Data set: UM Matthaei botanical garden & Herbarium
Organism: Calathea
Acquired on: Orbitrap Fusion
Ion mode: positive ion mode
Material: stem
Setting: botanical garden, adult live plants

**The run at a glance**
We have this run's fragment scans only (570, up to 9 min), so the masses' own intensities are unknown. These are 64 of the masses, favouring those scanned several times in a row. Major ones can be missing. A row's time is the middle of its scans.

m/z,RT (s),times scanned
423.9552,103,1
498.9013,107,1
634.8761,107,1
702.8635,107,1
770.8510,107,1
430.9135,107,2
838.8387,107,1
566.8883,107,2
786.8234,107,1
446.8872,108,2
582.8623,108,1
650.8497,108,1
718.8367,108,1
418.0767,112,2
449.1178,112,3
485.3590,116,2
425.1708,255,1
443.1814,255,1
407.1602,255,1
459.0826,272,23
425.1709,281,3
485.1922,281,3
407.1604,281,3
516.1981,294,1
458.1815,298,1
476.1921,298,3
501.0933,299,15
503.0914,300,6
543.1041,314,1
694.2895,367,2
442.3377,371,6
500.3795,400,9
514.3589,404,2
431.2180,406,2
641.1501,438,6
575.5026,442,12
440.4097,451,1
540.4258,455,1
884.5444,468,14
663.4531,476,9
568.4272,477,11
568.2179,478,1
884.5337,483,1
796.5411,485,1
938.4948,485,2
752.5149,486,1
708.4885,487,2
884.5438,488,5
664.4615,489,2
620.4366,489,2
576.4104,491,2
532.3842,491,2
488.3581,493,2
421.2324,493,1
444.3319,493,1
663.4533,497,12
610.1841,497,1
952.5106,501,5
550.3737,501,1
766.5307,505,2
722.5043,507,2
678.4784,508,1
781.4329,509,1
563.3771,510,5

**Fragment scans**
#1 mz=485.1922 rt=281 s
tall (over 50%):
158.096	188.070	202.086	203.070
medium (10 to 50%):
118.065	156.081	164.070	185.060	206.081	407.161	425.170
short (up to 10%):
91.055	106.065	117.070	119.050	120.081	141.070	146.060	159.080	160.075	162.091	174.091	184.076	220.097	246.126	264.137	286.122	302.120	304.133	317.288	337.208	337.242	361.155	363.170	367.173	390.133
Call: [M+H]+ of C25H28N2O8; a weak lead is CC(=O)OC(c1ccccc1)C(NC(=O)C1(N)CCC(O)(c2ccccc2)C1OC(C)=O)C(=O)O or something close to it. Confidence 0.52.
Ranked candidates for C25H28N2O8 [M+H]+: CC(=O)OC(c1ccccc1)C(NC(=O)C1(N)CCC(O)(c2ccccc2)C1OC(C)=O)C(=O)O 0.38 | none of these 0.62
Peaks: 425.170 C23H25N2O6+ (C2H4O2 lost) | 407.161 C23H23N2O5+ (C2H6O3 lost) | 363.170 C22H23N2O3+ | 361.155 C22H21N2O3+ | 304.133 C20H18NO2+ | 220.097 C12H14NO3+ | 206.081 C11H12NO3+ | 203.070 C12H11O3+ | 202.086 C12H12NO2+ | 188.070 C11H10NO2+ | 185.060 C12H9O2+ | 184.076 C12H10NO+ | 174.091 C11H12NO+ | 164.070 C9H10NO2+ | 162.091 C10H12NO+ | 160.075 C10H10NO+ | 159.080 C11H11O+ | 158.096 C11H12N+ | 156.081 C11H10N+ | 146.060 C9H8NO+ | 141.070 C11H9+ | 120.081 C8H10N+ | 118.065 C8H8N+ | 117.070 C9H9+ | 106.065 C7H8N+

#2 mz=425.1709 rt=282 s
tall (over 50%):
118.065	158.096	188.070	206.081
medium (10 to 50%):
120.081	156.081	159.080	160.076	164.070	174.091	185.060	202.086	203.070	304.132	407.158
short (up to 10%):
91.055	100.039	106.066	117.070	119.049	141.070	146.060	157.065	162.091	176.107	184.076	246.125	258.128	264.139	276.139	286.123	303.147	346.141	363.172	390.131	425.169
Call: C23H25N2O6+; most likely C23H24N2O6 as [M+H]+. No structure assigned. Confidence 0.75. Likely class: Carboxylic acids and derivatives.
Peaks: 425.169 C23H25N2O6+ precursor | 363.172 C22H23N2O3+ (CH2O3 lost) | 304.132 C20H18NO2+ | 286.123 C20H16NO+ | 276.139 C19H18NO+ | 264.139 C18H18NO+ | 258.128 C19H16N+ | 206.081 C11H12NO3+ | 203.070 C12H11O3+ | 202.086 C12H12NO2+ | 188.070 C11H10NO2+ | 185.060 C12H9O2+ | 176.107 C11H14NO+ | 174.091 C11H12NO+ | 164.070 C9H10NO2+ | 162.091 C10H12NO+ | 160.076 C10H10NO+ | 159.080 C11H11O+ | 158.096 C11H12N+ | 157.065 C11H9O+ | 156.081 C11H10N+ | 146.060 C9H8NO+ | 141.070 C11H9+ | 120.081 C8H10N+ | 119.049 C8H7O+ | 118.065 C8H8N+ | 117.070 C9H9+ | 106.066 C7H8N+ | 91.055 C7H7+

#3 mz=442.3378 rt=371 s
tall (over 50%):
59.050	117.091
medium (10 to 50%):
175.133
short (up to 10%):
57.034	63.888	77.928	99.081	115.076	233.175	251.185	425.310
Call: [M+NH4]+ of C21H44O8, probably PPG (7), CC(O)COC(C)COC(C)COC(C)COC(C)COC(C)COC(C)CO. Confidence 0.86. Likely class: Organooxygen compounds.
Ranked candidates for C21H44O8 [M+NH4]+: PPG (7), CC(O)COC(C)COC(C)COC(C)COC(C)COC(C)COC(C)CO 0.86 | CC(O)COCC(C)OCC(C)OCC(C)OCC(C)OCC(C)OCC(C)O 0.03 | none of these 0.11
Peaks: 425.310 C21H45O8+ (NH3 lost) | 233.175 C12H25O4+ | 175.133 C9H19O3+ | 117.091 C6H13O2+ | 59.050 C3H7O+ | 57.034 C3H5O+

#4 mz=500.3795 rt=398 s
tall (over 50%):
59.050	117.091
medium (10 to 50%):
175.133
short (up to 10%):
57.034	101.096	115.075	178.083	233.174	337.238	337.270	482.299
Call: [M+NH4]+ of C24H50O9, probably PPG (8), CC(O)COC(C)COC(C)COC(C)COC(C)COC(C)COC(C)COC(C)CO. Confidence 0.72.
Ranked candidates for C24H50O9 [M+NH4]+: PPG (8), CC(O)COC(C)COC(C)COC(C)COC(C)COC(C)COC(C)COC(C)CO 0.72 | CC(O)COC(C)COC(C)COC(C)COCC(C)OCC(C)OCC(C)OCC(C)O 0.06 | none of these 0.22
Peaks: 233.174 C12H25O4+ | 175.133 C9H19O3+ | 117.091 C6H13O2+ | 115.075 C6H11O2+ | 101.096 C6H13O+ | 59.050 C3H7O+ | 57.034 C3H5O+

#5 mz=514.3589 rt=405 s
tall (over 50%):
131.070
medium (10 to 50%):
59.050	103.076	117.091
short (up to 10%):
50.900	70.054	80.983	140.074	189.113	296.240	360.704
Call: C24H52NO10+; most likely C24H48O10 as [M+NH4]+. No structure assigned. Confidence 0.98.
Ranked candidates for C24H48O10 [M+NH4]+: CC(O)COC(C)COC(C)COC(C)COC(C)COC(C)COC(C)COC(C)C(=O)O (in silico) 0.16 | CC(O)COC(C)COC(C)COC(C)C(=O)OC(C)COC(C)COC(C)COC(C)CO 0.08 | CC(O)COC(C)COC(C)COC(C)COC(C)COC(C)COC(C)COCCC(=O)O 0.04 | none of these 0.72
Peaks: 189.113 C9H17O4+ | 131.070 C6H11O3+ | 117.091 C6H13O2+ | 103.076 C5H11O2+ | 59.050 C3H7O+

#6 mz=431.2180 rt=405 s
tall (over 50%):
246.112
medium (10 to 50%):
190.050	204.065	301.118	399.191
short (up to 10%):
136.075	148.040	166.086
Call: C23H31N2O6+; most likely C23H30N2O6 as [M+H]+. No structure assigned. Confidence 0.90.
Peaks: 399.191 C22H27N2O5+ (CH4O lost) | 301.118 C16H17N2O4+ | 246.112 C14H16NO3+ | 204.065 C11H10NO3+ | 190.050 C10H8NO3+ | 166.086 C9H12NO2+

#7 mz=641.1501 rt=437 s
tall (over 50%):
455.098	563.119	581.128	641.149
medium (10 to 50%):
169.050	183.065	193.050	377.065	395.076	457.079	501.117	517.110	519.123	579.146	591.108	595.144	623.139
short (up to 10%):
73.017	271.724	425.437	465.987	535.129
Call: C31H29O15+; most likely C31H28O15 as [M+H]+. No structure assigned. Confidence 0.98. Likely class: Benzopyrans.
Peaks: 641.149 C31H29O15+ precursor | 623.139 C31H27O14+ (H2O lost) | 595.144 C30H27O13+ (CH2O2 lost) | 581.128 C29H25O13+ (C2H4O2 lost) | 563.119 C29H23O12+ (C2H6O3 lost) | 501.117 C28H21O9+ | 457.079 C22H17O11+ | 455.098 C23H19O10+ | 395.076 C21H15O8+ | 377.065 C21H13O7+ | 193.050 C10H9O4+ | 183.065 C9H11O4+ | 169.050 C8H9O4+

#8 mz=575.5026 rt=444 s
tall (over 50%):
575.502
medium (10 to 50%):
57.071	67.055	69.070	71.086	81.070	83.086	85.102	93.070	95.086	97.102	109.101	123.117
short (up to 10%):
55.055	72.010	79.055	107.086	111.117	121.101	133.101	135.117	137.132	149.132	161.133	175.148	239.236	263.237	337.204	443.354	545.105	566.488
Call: C37H67O4+; most likely C37H68O5 as [M+H-H2O]+. No structure assigned. Confidence 0.94. Likely class: Glycerolipids.
Peaks: 575.502 C37H67O4+ precursor | 263.237 C18H31O+ | 239.236 C16H31O+ | 175.148 C13H19+ | 161.133 C12H17+ | 149.132 C11H17+ | 137.132 C10H17+ | 135.117 C10H15+ | 133.101 C10H13+ | 123.117 C9H15+ | 121.101 C9H13+ | 111.117 C8H15+ | 109.101 C8H13+ | 107.086 C8H11+ | 97.102 C7H13+ | 95.086 C7H11+ | 93.070 C7H9+ | 85.102 C6H13+ | 83.086 C6H11+ | 81.070 C6H9+ | 79.055 C6H7+ | 71.086 C5H11+ | 69.070 C5H9+ | 67.055 C5H7+ | 57.071 C4H9+ | 55.055 C4H7+

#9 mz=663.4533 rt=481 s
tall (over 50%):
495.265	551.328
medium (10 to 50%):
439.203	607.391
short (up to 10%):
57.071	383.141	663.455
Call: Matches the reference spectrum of Tris(2,4-di-tert-butylphenyl)phosphate. Formula C42H63O4P, ion [M+H]+, structure CC(C)(C)c1ccc(OP(=O)(Oc2ccc(C(C)(C)C)cc2C(C)(C)C)Oc2ccc(C(C)(C)C)cc2C(C)(C)C)c(C(C)(C)C)c1. Regioisomers cannot be ruled out by MS2.
Peaks: 663.455 C42H64O4P+ precursor | 607.391 C38H56O4P+ (C4H8 lost) | 551.328 C34H48O4P+ | 495.265 C30H40O4P+ | 439.203 C26H32O4P+ | 383.141 C22H24O4P+

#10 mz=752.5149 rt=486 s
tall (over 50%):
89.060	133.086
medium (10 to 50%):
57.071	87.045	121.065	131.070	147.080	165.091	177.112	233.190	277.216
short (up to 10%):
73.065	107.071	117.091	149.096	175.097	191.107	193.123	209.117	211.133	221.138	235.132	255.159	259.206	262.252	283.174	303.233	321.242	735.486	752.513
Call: [M+NH4]+ of C38H70O13, probably CC(C)(C)CC(C)(C)c1ccc(OCCOCCOCCOCCOCCOCCOCCOCCOCCOCCOCCOCCO)cc1. Confidence 0.74.
Ranked candidates for C38H70O13 [M+NH4]+: CC(C)(C)CC(C)(C)c1ccc(OCCOCCOCCOCCOCCOCCOCCOCCOCCOCCOCCOCCO)cc1 0.74 | CCCCCCCCc1ccc(OCCOCCOCCOCCOCCOCCOCCOCCOCCOCCOCCOCCO)cc1 0.04 | none of these 0.22
Peaks: 752.513 C38H74NO13+ precursor | 735.486 C38H71O13+ (NH3 lost) | 321.242 C20H33O3+ (*CCOCCOCCOc1ccc(C(C)(C)CC(C)(C)C)cc1) | 277.216 C18H29O2+ (*CCOCCOc1ccc(C(C)(C)CC(C)(C)C)cc1) | 259.206 C18H27O+ | 233.190 C16H25O+ (*CCOc1ccc(C(C)(C)CC(C)(C)C)cc1) | 221.138 C10H21O5+ (*CCOCCOCCOCCOCCO) | 211.133 C12H19O3+ | 209.117 C12H17O3+ | 191.107 C12H15O2+ | 177.112 C8H17O4+ (*CCOCCOCCOCCO) | 175.097 C8H15O4+ | 165.091 C10H13O2+ | 147.080 C10H11O+ | 133.086 C6H13O3+ (*CCOCCOCCO) | 131.070 C6H11O3+ | 121.065 C8H9O+ | 89.060 C4H9O2+ (*CCOCCO) | 87.045 C4H7O2+ | 57.071 C4H9+ (*C(C)(C)C)

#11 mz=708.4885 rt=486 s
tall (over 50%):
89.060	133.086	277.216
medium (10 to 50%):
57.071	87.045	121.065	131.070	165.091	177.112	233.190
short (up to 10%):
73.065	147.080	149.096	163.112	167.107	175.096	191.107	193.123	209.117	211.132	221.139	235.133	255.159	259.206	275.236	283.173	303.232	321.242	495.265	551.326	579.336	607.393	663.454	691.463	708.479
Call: Tentatively Octoxynol-11, CC(C)(C)CC(C)(C)c1ccc(OCCOCCOCCOCCOCCOCCOCCOCCOCCOCCOCCO)cc1 (C36H66O12, [M+NH4]+). Confidence 0.57.
Ranked candidates for C36H66O12 [M+NH4]+: Octoxynol-11, CC(C)(C)CC(C)(C)c1ccc(OCCOCCOCCOCCOCCOCCOCCOCCOCCOCCOCCO)cc1 0.57 | CCCCCCCCc1ccc(OCCOCCOCCOCCOCCOCCOCCOCCOCCOCCOCCO)cc1 0.08 | none of these 0.35
Peaks: 691.463 C36H67O12+ (NH3 lost) | 321.242 C20H33O3+ | 277.216 C18H29O2+ | 259.206 C18H27O+ | 233.190 C16H25O+ | 221.139 C10H21O5+ | 209.117 C12H17O3+ | 191.107 C12H15O2+ | 177.112 C8H17O4+ | 175.096 C8H15O4+ | 165.091 C10H13O2+ | 147.080 C10H11O+ | 133.086 C6H13O3+ | 131.070 C6H11O3+ | 121.065 C8H9O+ | 89.060 C4H9O2+ | 87.045 C4H7O2+ | 57.071 C4H9+

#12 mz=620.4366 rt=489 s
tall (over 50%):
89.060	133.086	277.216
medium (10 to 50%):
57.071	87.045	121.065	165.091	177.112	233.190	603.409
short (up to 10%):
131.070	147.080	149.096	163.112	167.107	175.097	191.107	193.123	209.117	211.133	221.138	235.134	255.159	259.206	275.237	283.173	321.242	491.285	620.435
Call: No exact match. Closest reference: Nonoxynol-9, CCCCCCCCCc1ccc(OCCOCCOCCOCCOCCOCCOCCOCCOCCO)cc1 ([M+NH4]+ 634.4525), shifted by -14.0157 (-CH2). Ion C32H62NO10+, neutral C32H58O10. Probably one CH2 fewer (demethylated form or lower homolog); the site is not known. The formula is firmer than the structure.
Peaks: 620.435 C32H62NO10+ precursor | 603.409 C32H59O10+ (NH3 lost) | 491.285 C24H43O10+ | 321.242 C20H33O3+ | 277.216 C18H29O2+ | 259.206 C18H27O+ | 233.190 C16H25O+ | 221.138 C10H21O5+ | 211.133 C12H19O3+ | 209.117 C12H17O3+ | 193.123 C12H17O2+ | 191.107 C12H15O2+ | 177.112 C8H17O4+ | 175.097 C8H15O4+ | 165.091 C10H13O2+ | 163.112 C11H15O+ | 149.096 C10H13O+ | 147.080 C10H11O+ | 133.086 C6H13O3+ | 131.070 C6H11O3+ | 121.065 C8H9O+ | 89.060 C4H9O2+ | 87.045 C4H7O2+ | 57.071 C4H9+

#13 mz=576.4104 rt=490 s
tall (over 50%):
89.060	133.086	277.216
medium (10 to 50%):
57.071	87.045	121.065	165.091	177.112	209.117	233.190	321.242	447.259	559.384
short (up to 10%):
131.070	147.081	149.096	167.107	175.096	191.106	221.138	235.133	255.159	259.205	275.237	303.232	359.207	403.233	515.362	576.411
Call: Tentatively Anapoe-X-114, CC(C)(C)CC(C)(C)c1ccc(OCCOCCOCCOCCOCCOCCOCCOCCO)cc1 (C30H54O9, [M+NH4]+). Confidence 0.54.
Ranked candidates for C30H54O9 [M+NH4]+: Anapoe-X-114, CC(C)(C)CC(C)(C)c1ccc(OCCOCCOCCOCCOCCOCCOCCOCCO)cc1 0.54 | CCCCCCCCc1ccc(OCCOCCOCCOCCOCCOCCOCCOCCO)cc1 0.11 | none of these 0.35
Peaks: 576.411 C30H58NO9+ precursor | 559.384 C30H55O9+ (NH3 lost) | 447.259 C22H39O9+ | 277.216 C18H29O2+ | 259.205 C18H27O+ | 233.190 C16H25O+ | 221.138 C10H21O5+ | 209.117 C12H17O3+ | 177.112 C8H17O4+ | 165.091 C10H13O2+ | 147.081 C10H11O+ | 133.086 C6H13O3+ | 131.070 C6H11O3+ | 121.065 C8H9O+ | 89.060 C4H9O2+ | 87.045 C4H7O2+ | 57.071 C4H9+

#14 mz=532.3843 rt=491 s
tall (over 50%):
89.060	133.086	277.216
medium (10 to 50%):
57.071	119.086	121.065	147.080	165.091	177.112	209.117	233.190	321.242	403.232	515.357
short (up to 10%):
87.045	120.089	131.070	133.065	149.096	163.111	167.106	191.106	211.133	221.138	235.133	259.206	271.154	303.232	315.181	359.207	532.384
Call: [M+NH4]+ of C28H50O8, probably CC(C)(C)CC(C)(C)c1ccc(OCCOCCOCCOCCOCCOCCOCCO)cc1. Confidence 0.79. Likely class: Benzene and substituted derivatives.
Ranked candidates for C28H50O8 [M+NH4]+: CC(C)(C)CC(C)(C)c1ccc(OCCOCCOCCOCCOCCOCCOCCO)cc1 0.79 | none of these 0.21
Peaks: 532.384 C28H54NO8+ precursor | 515.357 C28H51O8+ (NH3 lost) | 403.232 C20H35O8+ (*c1ccc(OCCOCCOCCOCCOCCOCCOCCO)cc1) | 359.207 C18H31O7+ | 315.181 C16H27O6+ | 277.216 C18H29O2+ (*CCOCCOc1ccc(C(C)(C)CC(C)(C)C)cc1) | 233.190 C16H25O+ (*CCOc1ccc(C(C)(C)CC(C)(C)C)cc1) | 211.133 C12H19O3+ | 209.117 C12H17O3+ | 191.106 C12H15O2+ | 165.091 C10H13O2+ | 147.080 C10H11O+ | 131.070 C6H11O3+ | 121.065 C8H9O+ | 119.086 C9H11+ | 87.045 C4H7O2+ | 57.071 C4H9+ (*C(C)(C)C)

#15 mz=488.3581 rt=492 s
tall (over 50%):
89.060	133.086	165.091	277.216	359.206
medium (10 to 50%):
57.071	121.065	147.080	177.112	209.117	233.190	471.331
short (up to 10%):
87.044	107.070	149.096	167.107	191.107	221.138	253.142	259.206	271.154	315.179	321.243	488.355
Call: [M+NH4]+ of C26H46O7, probably CC(C)(C)CC(C)(C)c1ccc(OCCOCCOCCOCCOCCOCCO)cc1. Confidence 0.78.
Ranked candidates for C26H46O7 [M+NH4]+: CC(C)(C)CC(C)(C)c1ccc(OCCOCCOCCOCCOCCOCCO)cc1 0.78 | none of these 0.22
Peaks: 488.355 C26H50NO7+ precursor | 471.331 C26H47O7+ (NH3 lost) | 359.206 C18H31O7+ (*c1ccc(OCCOCCOCCOCCOCCOCCO)cc1) | 315.179 C16H27O6+ | 271.154 C14H23O5+ | 233.190 C16H25O+ (*CCOc1ccc(C(C)(C)CC(C)(C)C)cc1) | 209.117 C12H17O3+ | 191.107 C12H15O2+ | 165.091 C10H13O2+ | 147.080 C10H11O+ | 121.065 C8H9O+ | 87.044 C4H7O2+ | 57.071 C4H9+ (*C(C)(C)C)

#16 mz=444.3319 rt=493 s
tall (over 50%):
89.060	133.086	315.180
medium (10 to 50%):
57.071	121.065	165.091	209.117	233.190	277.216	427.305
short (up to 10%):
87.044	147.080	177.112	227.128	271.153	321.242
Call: [M+NH4]+ of C24H42O6, probably CC(C)(C)CC(C)(C)c1ccc(OCCOCCOCCOCCOCCO)cc1. Confidence 0.77.
Ranked candidates for C24H42O6 [M+NH4]+: CC(C)(C)CC(C)(C)c1ccc(OCCOCCOCCOCCOCCO)cc1 0.77 | none of these 0.23
Peaks: 427.305 C24H43O6+ (NH3 lost) | 315.180 C16H27O6+ (*c1ccc(OCCOCCOCCOCCOCCO)cc1) | 233.190 C16H25O+ (*CCOc1ccc(C(C)(C)CC(C)(C)C)cc1) | 227.128 C12H19O4+ | 209.117 C12H17O3+ | 165.091 C10H13O2+ | 147.080 C10H11O+ | 121.065 C8H9O+ | 57.071 C4H9+ (*C(C)(C)C)

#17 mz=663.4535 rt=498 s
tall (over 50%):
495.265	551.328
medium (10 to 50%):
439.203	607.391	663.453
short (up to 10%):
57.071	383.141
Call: Putatively Tris(2,4-di-tert-butylphenyl)phosphate (C42H63O4P, [M+H]+): CC(C)(C)c1ccc(OP(=O)(Oc2ccc(C(C)(C)C)cc2C(C)(C)C)Oc2ccc(C(C)(C)C)cc2C(C)(C)C)c(C(C)(C)C)c1.
Peaks: 663.453 C42H64O4P+ precursor | 607.391 C38H56O4P+ (C4H8 lost) | 551.328 C34H48O4P+ | 495.265 C30H40O4P+ | 439.203 C26H32O4P+ | 383.141 C22H24O4P+

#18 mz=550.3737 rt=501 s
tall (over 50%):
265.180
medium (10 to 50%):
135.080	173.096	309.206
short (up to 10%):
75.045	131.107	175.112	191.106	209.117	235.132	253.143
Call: Tentatively CCCCOCCOCC(O)COc1ccc(C(C)(C)c2ccc(OCC(O)COCCCC)cc2)cc1 (C31H48O7, [M+NH4]+). Confidence 0.65.
Ranked candidates for C31H48O7 [M+NH4]+: CCCCOCCOCC(O)COc1ccc(C(C)(C)c2ccc(OCC(O)COCCCC)cc2)cc1 0.65 | CC(C)COCCOCC(O)COc1ccc(C(C)(C)c2ccc(OCC(O)COCC(C)C)cc2)cc1 (in silico) 0.03 | none of these 0.32
Peaks: 309.206 C18H29O4+ | 265.180 C16H25O3+ | 253.143 C14H21O4+ | 173.096 C12H13O+ | 135.080 C9H11O+ | 131.107 C7H15O2+

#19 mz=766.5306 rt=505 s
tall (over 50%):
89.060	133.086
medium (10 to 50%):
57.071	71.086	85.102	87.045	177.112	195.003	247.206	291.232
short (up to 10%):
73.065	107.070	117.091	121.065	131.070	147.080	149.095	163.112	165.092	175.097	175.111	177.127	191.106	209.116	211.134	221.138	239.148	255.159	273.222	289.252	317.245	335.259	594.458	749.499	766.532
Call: [M+NH4]+ of C39H72O13; a weak lead is CCCCCCCCCc1ccc(OCCOCCOCCOCCOCCOCCOCCOCCOCCOCCOCCOCCO)cc1 or something close to it. Confidence 0.52.
Ranked candidates for C39H72O13 [M+NH4]+: CCCCCCCCCc1ccc(OCCOCCOCCOCCOCCOCCOCCOCCOCCOCCOCCOCCO)cc1 0.33 | CCCCCCC(C)(C)c1ccc(OCCOCCOCCOCCOCCOCCOCCOCCOCCOCCOCCOCCO)cc1 0.04 | none of these 0.63
Peaks: 766.532 C39H76NO13+ precursor | 594.458 C31H64NO9+ | 291.232 C19H31O2+ | 273.222 C19H29O+ | 247.206 C17H27O+ | 177.112 C8H17O4+ | 175.097 C8H15O4+ | 165.092 C10H13O2+ | 147.080 C10H11O+ | 133.086 C6H13O3+ | 131.070 C6H11O3+ | 121.065 C8H9O+ | 89.060 C4H9O2+ | 87.045 C4H7O2+ | 85.102 C6H13+ | 71.086 C5H11+ | 57.071 C4H9+

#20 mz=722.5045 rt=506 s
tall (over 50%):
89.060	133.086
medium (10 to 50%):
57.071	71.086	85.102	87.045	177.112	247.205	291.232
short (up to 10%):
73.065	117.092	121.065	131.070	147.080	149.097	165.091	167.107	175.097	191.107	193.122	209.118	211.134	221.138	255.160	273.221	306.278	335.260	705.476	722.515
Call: [M+NH4]+ of C37H68O12; a weak lead is CCCCCCCCCc1ccc(OCCOCCOCCOCCOCCOCCOCCOCCOCCOCCOCCO)cc1 or something close to it. Confidence 0.53.
Ranked candidates for C37H68O12 [M+NH4]+: CCCCCCCCCc1ccc(OCCOCCOCCOCCOCCOCCOCCOCCOCCOCCOCCO)cc1 0.37 | CCCCCCC(C)(C)c1ccc(OCCOCCOCCOCCOCCOCCOCCOCCOCCOCCOCCO)cc1 0.11 | CCC(C)CCC(CC)c1ccc(OCCOCCOCCOCCOCCOCCOCCOCCOCCOCCOCCO)cc1 0.06 | none of these 0.46
Peaks: 291.232 C19H31O2+ | 247.205 C17H27O+ | 209.118 C12H17O3+ | 191.107 C12H15O2+ | 177.112 C8H17O4+ | 175.097 C8H15O4+ | 165.091 C10H13O2+ | 149.097 C10H13O+ | 147.080 C10H11O+ | 133.086 C6H13O3+ | 131.070 C6H11O3+ | 121.065 C8H9O+ | 89.060 C4H9O2+ | 87.045 C4H7O2+ | 85.102 C6H13+ | 71.086 C5H11+ | 57.071 C4H9+

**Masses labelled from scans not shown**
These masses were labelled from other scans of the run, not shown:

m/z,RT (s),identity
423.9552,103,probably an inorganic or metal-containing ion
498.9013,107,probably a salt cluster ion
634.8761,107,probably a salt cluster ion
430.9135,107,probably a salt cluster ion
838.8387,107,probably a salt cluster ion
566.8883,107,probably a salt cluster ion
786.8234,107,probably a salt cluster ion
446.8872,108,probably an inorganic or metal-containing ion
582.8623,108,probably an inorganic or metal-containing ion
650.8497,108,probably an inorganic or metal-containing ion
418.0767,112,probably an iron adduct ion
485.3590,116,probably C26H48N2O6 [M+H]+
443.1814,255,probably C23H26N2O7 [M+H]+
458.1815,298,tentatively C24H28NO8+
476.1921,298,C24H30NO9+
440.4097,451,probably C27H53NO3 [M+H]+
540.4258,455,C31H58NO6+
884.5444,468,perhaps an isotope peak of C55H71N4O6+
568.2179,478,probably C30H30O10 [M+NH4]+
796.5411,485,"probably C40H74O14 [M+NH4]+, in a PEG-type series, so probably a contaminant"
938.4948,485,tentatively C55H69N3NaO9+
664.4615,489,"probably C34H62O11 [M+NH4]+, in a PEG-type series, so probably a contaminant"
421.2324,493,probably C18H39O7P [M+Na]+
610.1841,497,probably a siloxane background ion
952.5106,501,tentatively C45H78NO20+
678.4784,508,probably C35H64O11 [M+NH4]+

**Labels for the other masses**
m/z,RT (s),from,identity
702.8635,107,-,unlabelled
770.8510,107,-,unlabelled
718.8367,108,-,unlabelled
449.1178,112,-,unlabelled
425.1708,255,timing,probably [M+H-H2O]+ of the molecule that gives 443.1814 (C23H26N2O7)
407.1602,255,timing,probably [M+H-2H2O]+ of the molecule that gives 443.1814 (C23H26N2O7)
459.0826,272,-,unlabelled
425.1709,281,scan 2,probably C23H24N2O6 [M+H]+
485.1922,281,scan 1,"tentatively CC(=O)OC(c1ccccc1)C(NC(=O)C1(N)CCC(O)(c2ccccc2)C1OC(C)=O)C(=O)O or an isomer, C25H28N2O8 [M+H]+"
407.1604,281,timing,probably [M+H-H2O]+ of the molecule that gives 425.1709 (C23H24N2O6)
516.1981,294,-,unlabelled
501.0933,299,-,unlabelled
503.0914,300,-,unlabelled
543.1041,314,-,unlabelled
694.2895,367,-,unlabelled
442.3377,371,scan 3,"likely PPG (7), C21H44O8 [M+NH4]+, usually a lab contaminant"
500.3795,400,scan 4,"likely PPG (8), C24H50O9 [M+NH4]+, usually a lab contaminant"
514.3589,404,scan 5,probably C24H48O10 [M+NH4]+
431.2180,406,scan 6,probably C23H30N2O6 [M+H]+
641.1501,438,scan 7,probably C31H28O15 [M+H]+
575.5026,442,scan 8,probably C37H68O5 [M+H-H2O]+
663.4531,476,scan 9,"putatively Tris(2,4-di-tert-butylphenyl)phosphate, C42H63O4P [M+H]+, usually a lab contaminant"
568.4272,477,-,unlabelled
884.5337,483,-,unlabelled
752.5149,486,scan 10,"likely CC(C)(C)CC(C)(C)c1ccc(OCCOCCOCCOCCOCCOCCOCCOCCOCCOCCOCCOCCO)cc1, C38H70O13 [M+NH4]+, usually a lab contaminant"
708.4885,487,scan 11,"tentatively Octoxynol-11, C36H66O12 [M+NH4]+, usually a lab contaminant"
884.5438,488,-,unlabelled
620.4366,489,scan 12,"probably C32H58O10 [M+NH4]+, in a PEG-type series, so probably a contaminant"
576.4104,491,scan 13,"tentatively Anapoe-X-114, C30H54O9 [M+NH4]+, usually a lab contaminant"
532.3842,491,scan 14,"likely CC(C)(C)CC(C)(C)c1ccc(OCCOCCOCCOCCOCCOCCOCCO)cc1, C28H50O8 [M+NH4]+, usually a lab contaminant"
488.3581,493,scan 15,"likely CC(C)(C)CC(C)(C)c1ccc(OCCOCCOCCOCCOCCOCCO)cc1, C26H46O7 [M+NH4]+, usually a lab contaminant"
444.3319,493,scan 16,"likely CC(C)(C)CC(C)(C)c1ccc(OCCOCCOCCOCCOCCO)cc1, C24H42O6 [M+NH4]+, usually a lab contaminant"
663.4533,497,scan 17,"putatively Tris(2,4-di-tert-butylphenyl)phosphate, C42H63O4P [M+H]+, usually a lab contaminant"
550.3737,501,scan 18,"tentatively CCCCOCCOCC(O)COc1ccc(C(C)(C)c2ccc(OCC(O)COCCCC)cc2)cc1, C31H48O7 [M+NH4]+, usually a lab contaminant"
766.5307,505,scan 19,"tentatively CCCCCCCCCc1ccc(OCCOCCOCCOCCOCCOCCOCCOCCOCCOCCOCCOCCO)cc1 or an isomer, C39H72O13 [M+NH4]+, usually a lab contaminant"
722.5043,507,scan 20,"tentatively CCCCCCCCCc1ccc(OCCOCCOCCOCCOCCOCCOCCOCCOCCOCCOCCO)cc1 or an isomer, C37H68O12 [M+NH4]+, usually a lab contaminant"
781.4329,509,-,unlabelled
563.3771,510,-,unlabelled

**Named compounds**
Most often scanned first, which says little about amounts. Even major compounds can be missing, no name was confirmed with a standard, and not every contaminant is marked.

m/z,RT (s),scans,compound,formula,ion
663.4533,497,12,"putatively Tris(2,4-di-tert-butylphenyl)phosphate, usually a lab contaminant",C42H63O4P,[M+H]+
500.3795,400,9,"likely PPG (8), usually a lab contaminant",C24H50O9,[M+NH4]+
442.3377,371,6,"likely PPG (7), usually a lab contaminant",C21H44O8,[M+NH4]+
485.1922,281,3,tentatively CC(=O)OC(c1ccccc1)C(NC(=O)C1(N)CCC(O)(c2ccccc2)C1OC(C)=O)C(=O)O or an isomer,C25H28N2O8,[M+H]+
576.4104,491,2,"tentatively Anapoe-X-114, usually a lab contaminant",C30H54O9,[M+NH4]+
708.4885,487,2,"tentatively Octoxynol-11, usually a lab contaminant",C36H66O12,[M+NH4]+
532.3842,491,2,"likely CC(C)(C)CC(C)(C)c1ccc(OCCOCCOCCOCCOCCOCCOCCO)cc1, usually a lab contaminant",C28H50O8,[M+NH4]+
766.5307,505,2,"tentatively CCCCCCCCCc1ccc(OCCOCCOCCOCCOCCOCCOCCOCCOCCOCCOCCOCCO)cc1 or an isomer, usually a lab contaminant",C39H72O13,[M+NH4]+
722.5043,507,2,"tentatively CCCCCCCCCc1ccc(OCCOCCOCCOCCOCCOCCOCCOCCOCCOCCOCCO)cc1 or an isomer, usually a lab contaminant",C37H68O12,[M+NH4]+
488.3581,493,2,"likely CC(C)(C)CC(C)(C)c1ccc(OCCOCCOCCOCCOCCOCCO)cc1, usually a lab contaminant",C26H46O7,[M+NH4]+
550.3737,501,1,"tentatively CCCCOCCOCC(O)COc1ccc(C(C)(C)c2ccc(OCC(O)COCCCC)cc2)cc1, usually a lab contaminant",C31H48O7,[M+NH4]+
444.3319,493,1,"likely CC(C)(C)CC(C)(C)c1ccc(OCCOCCOCCOCCOCCO)cc1, usually a lab contaminant",C24H42O6,[M+NH4]+
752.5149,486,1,"likely CC(C)(C)CC(C)(C)c1ccc(OCCOCCOCCOCCOCCOCCOCCOCCOCCOCCOCCOCCO)cc1, usually a lab contaminant",C38H70O13,[M+NH4]+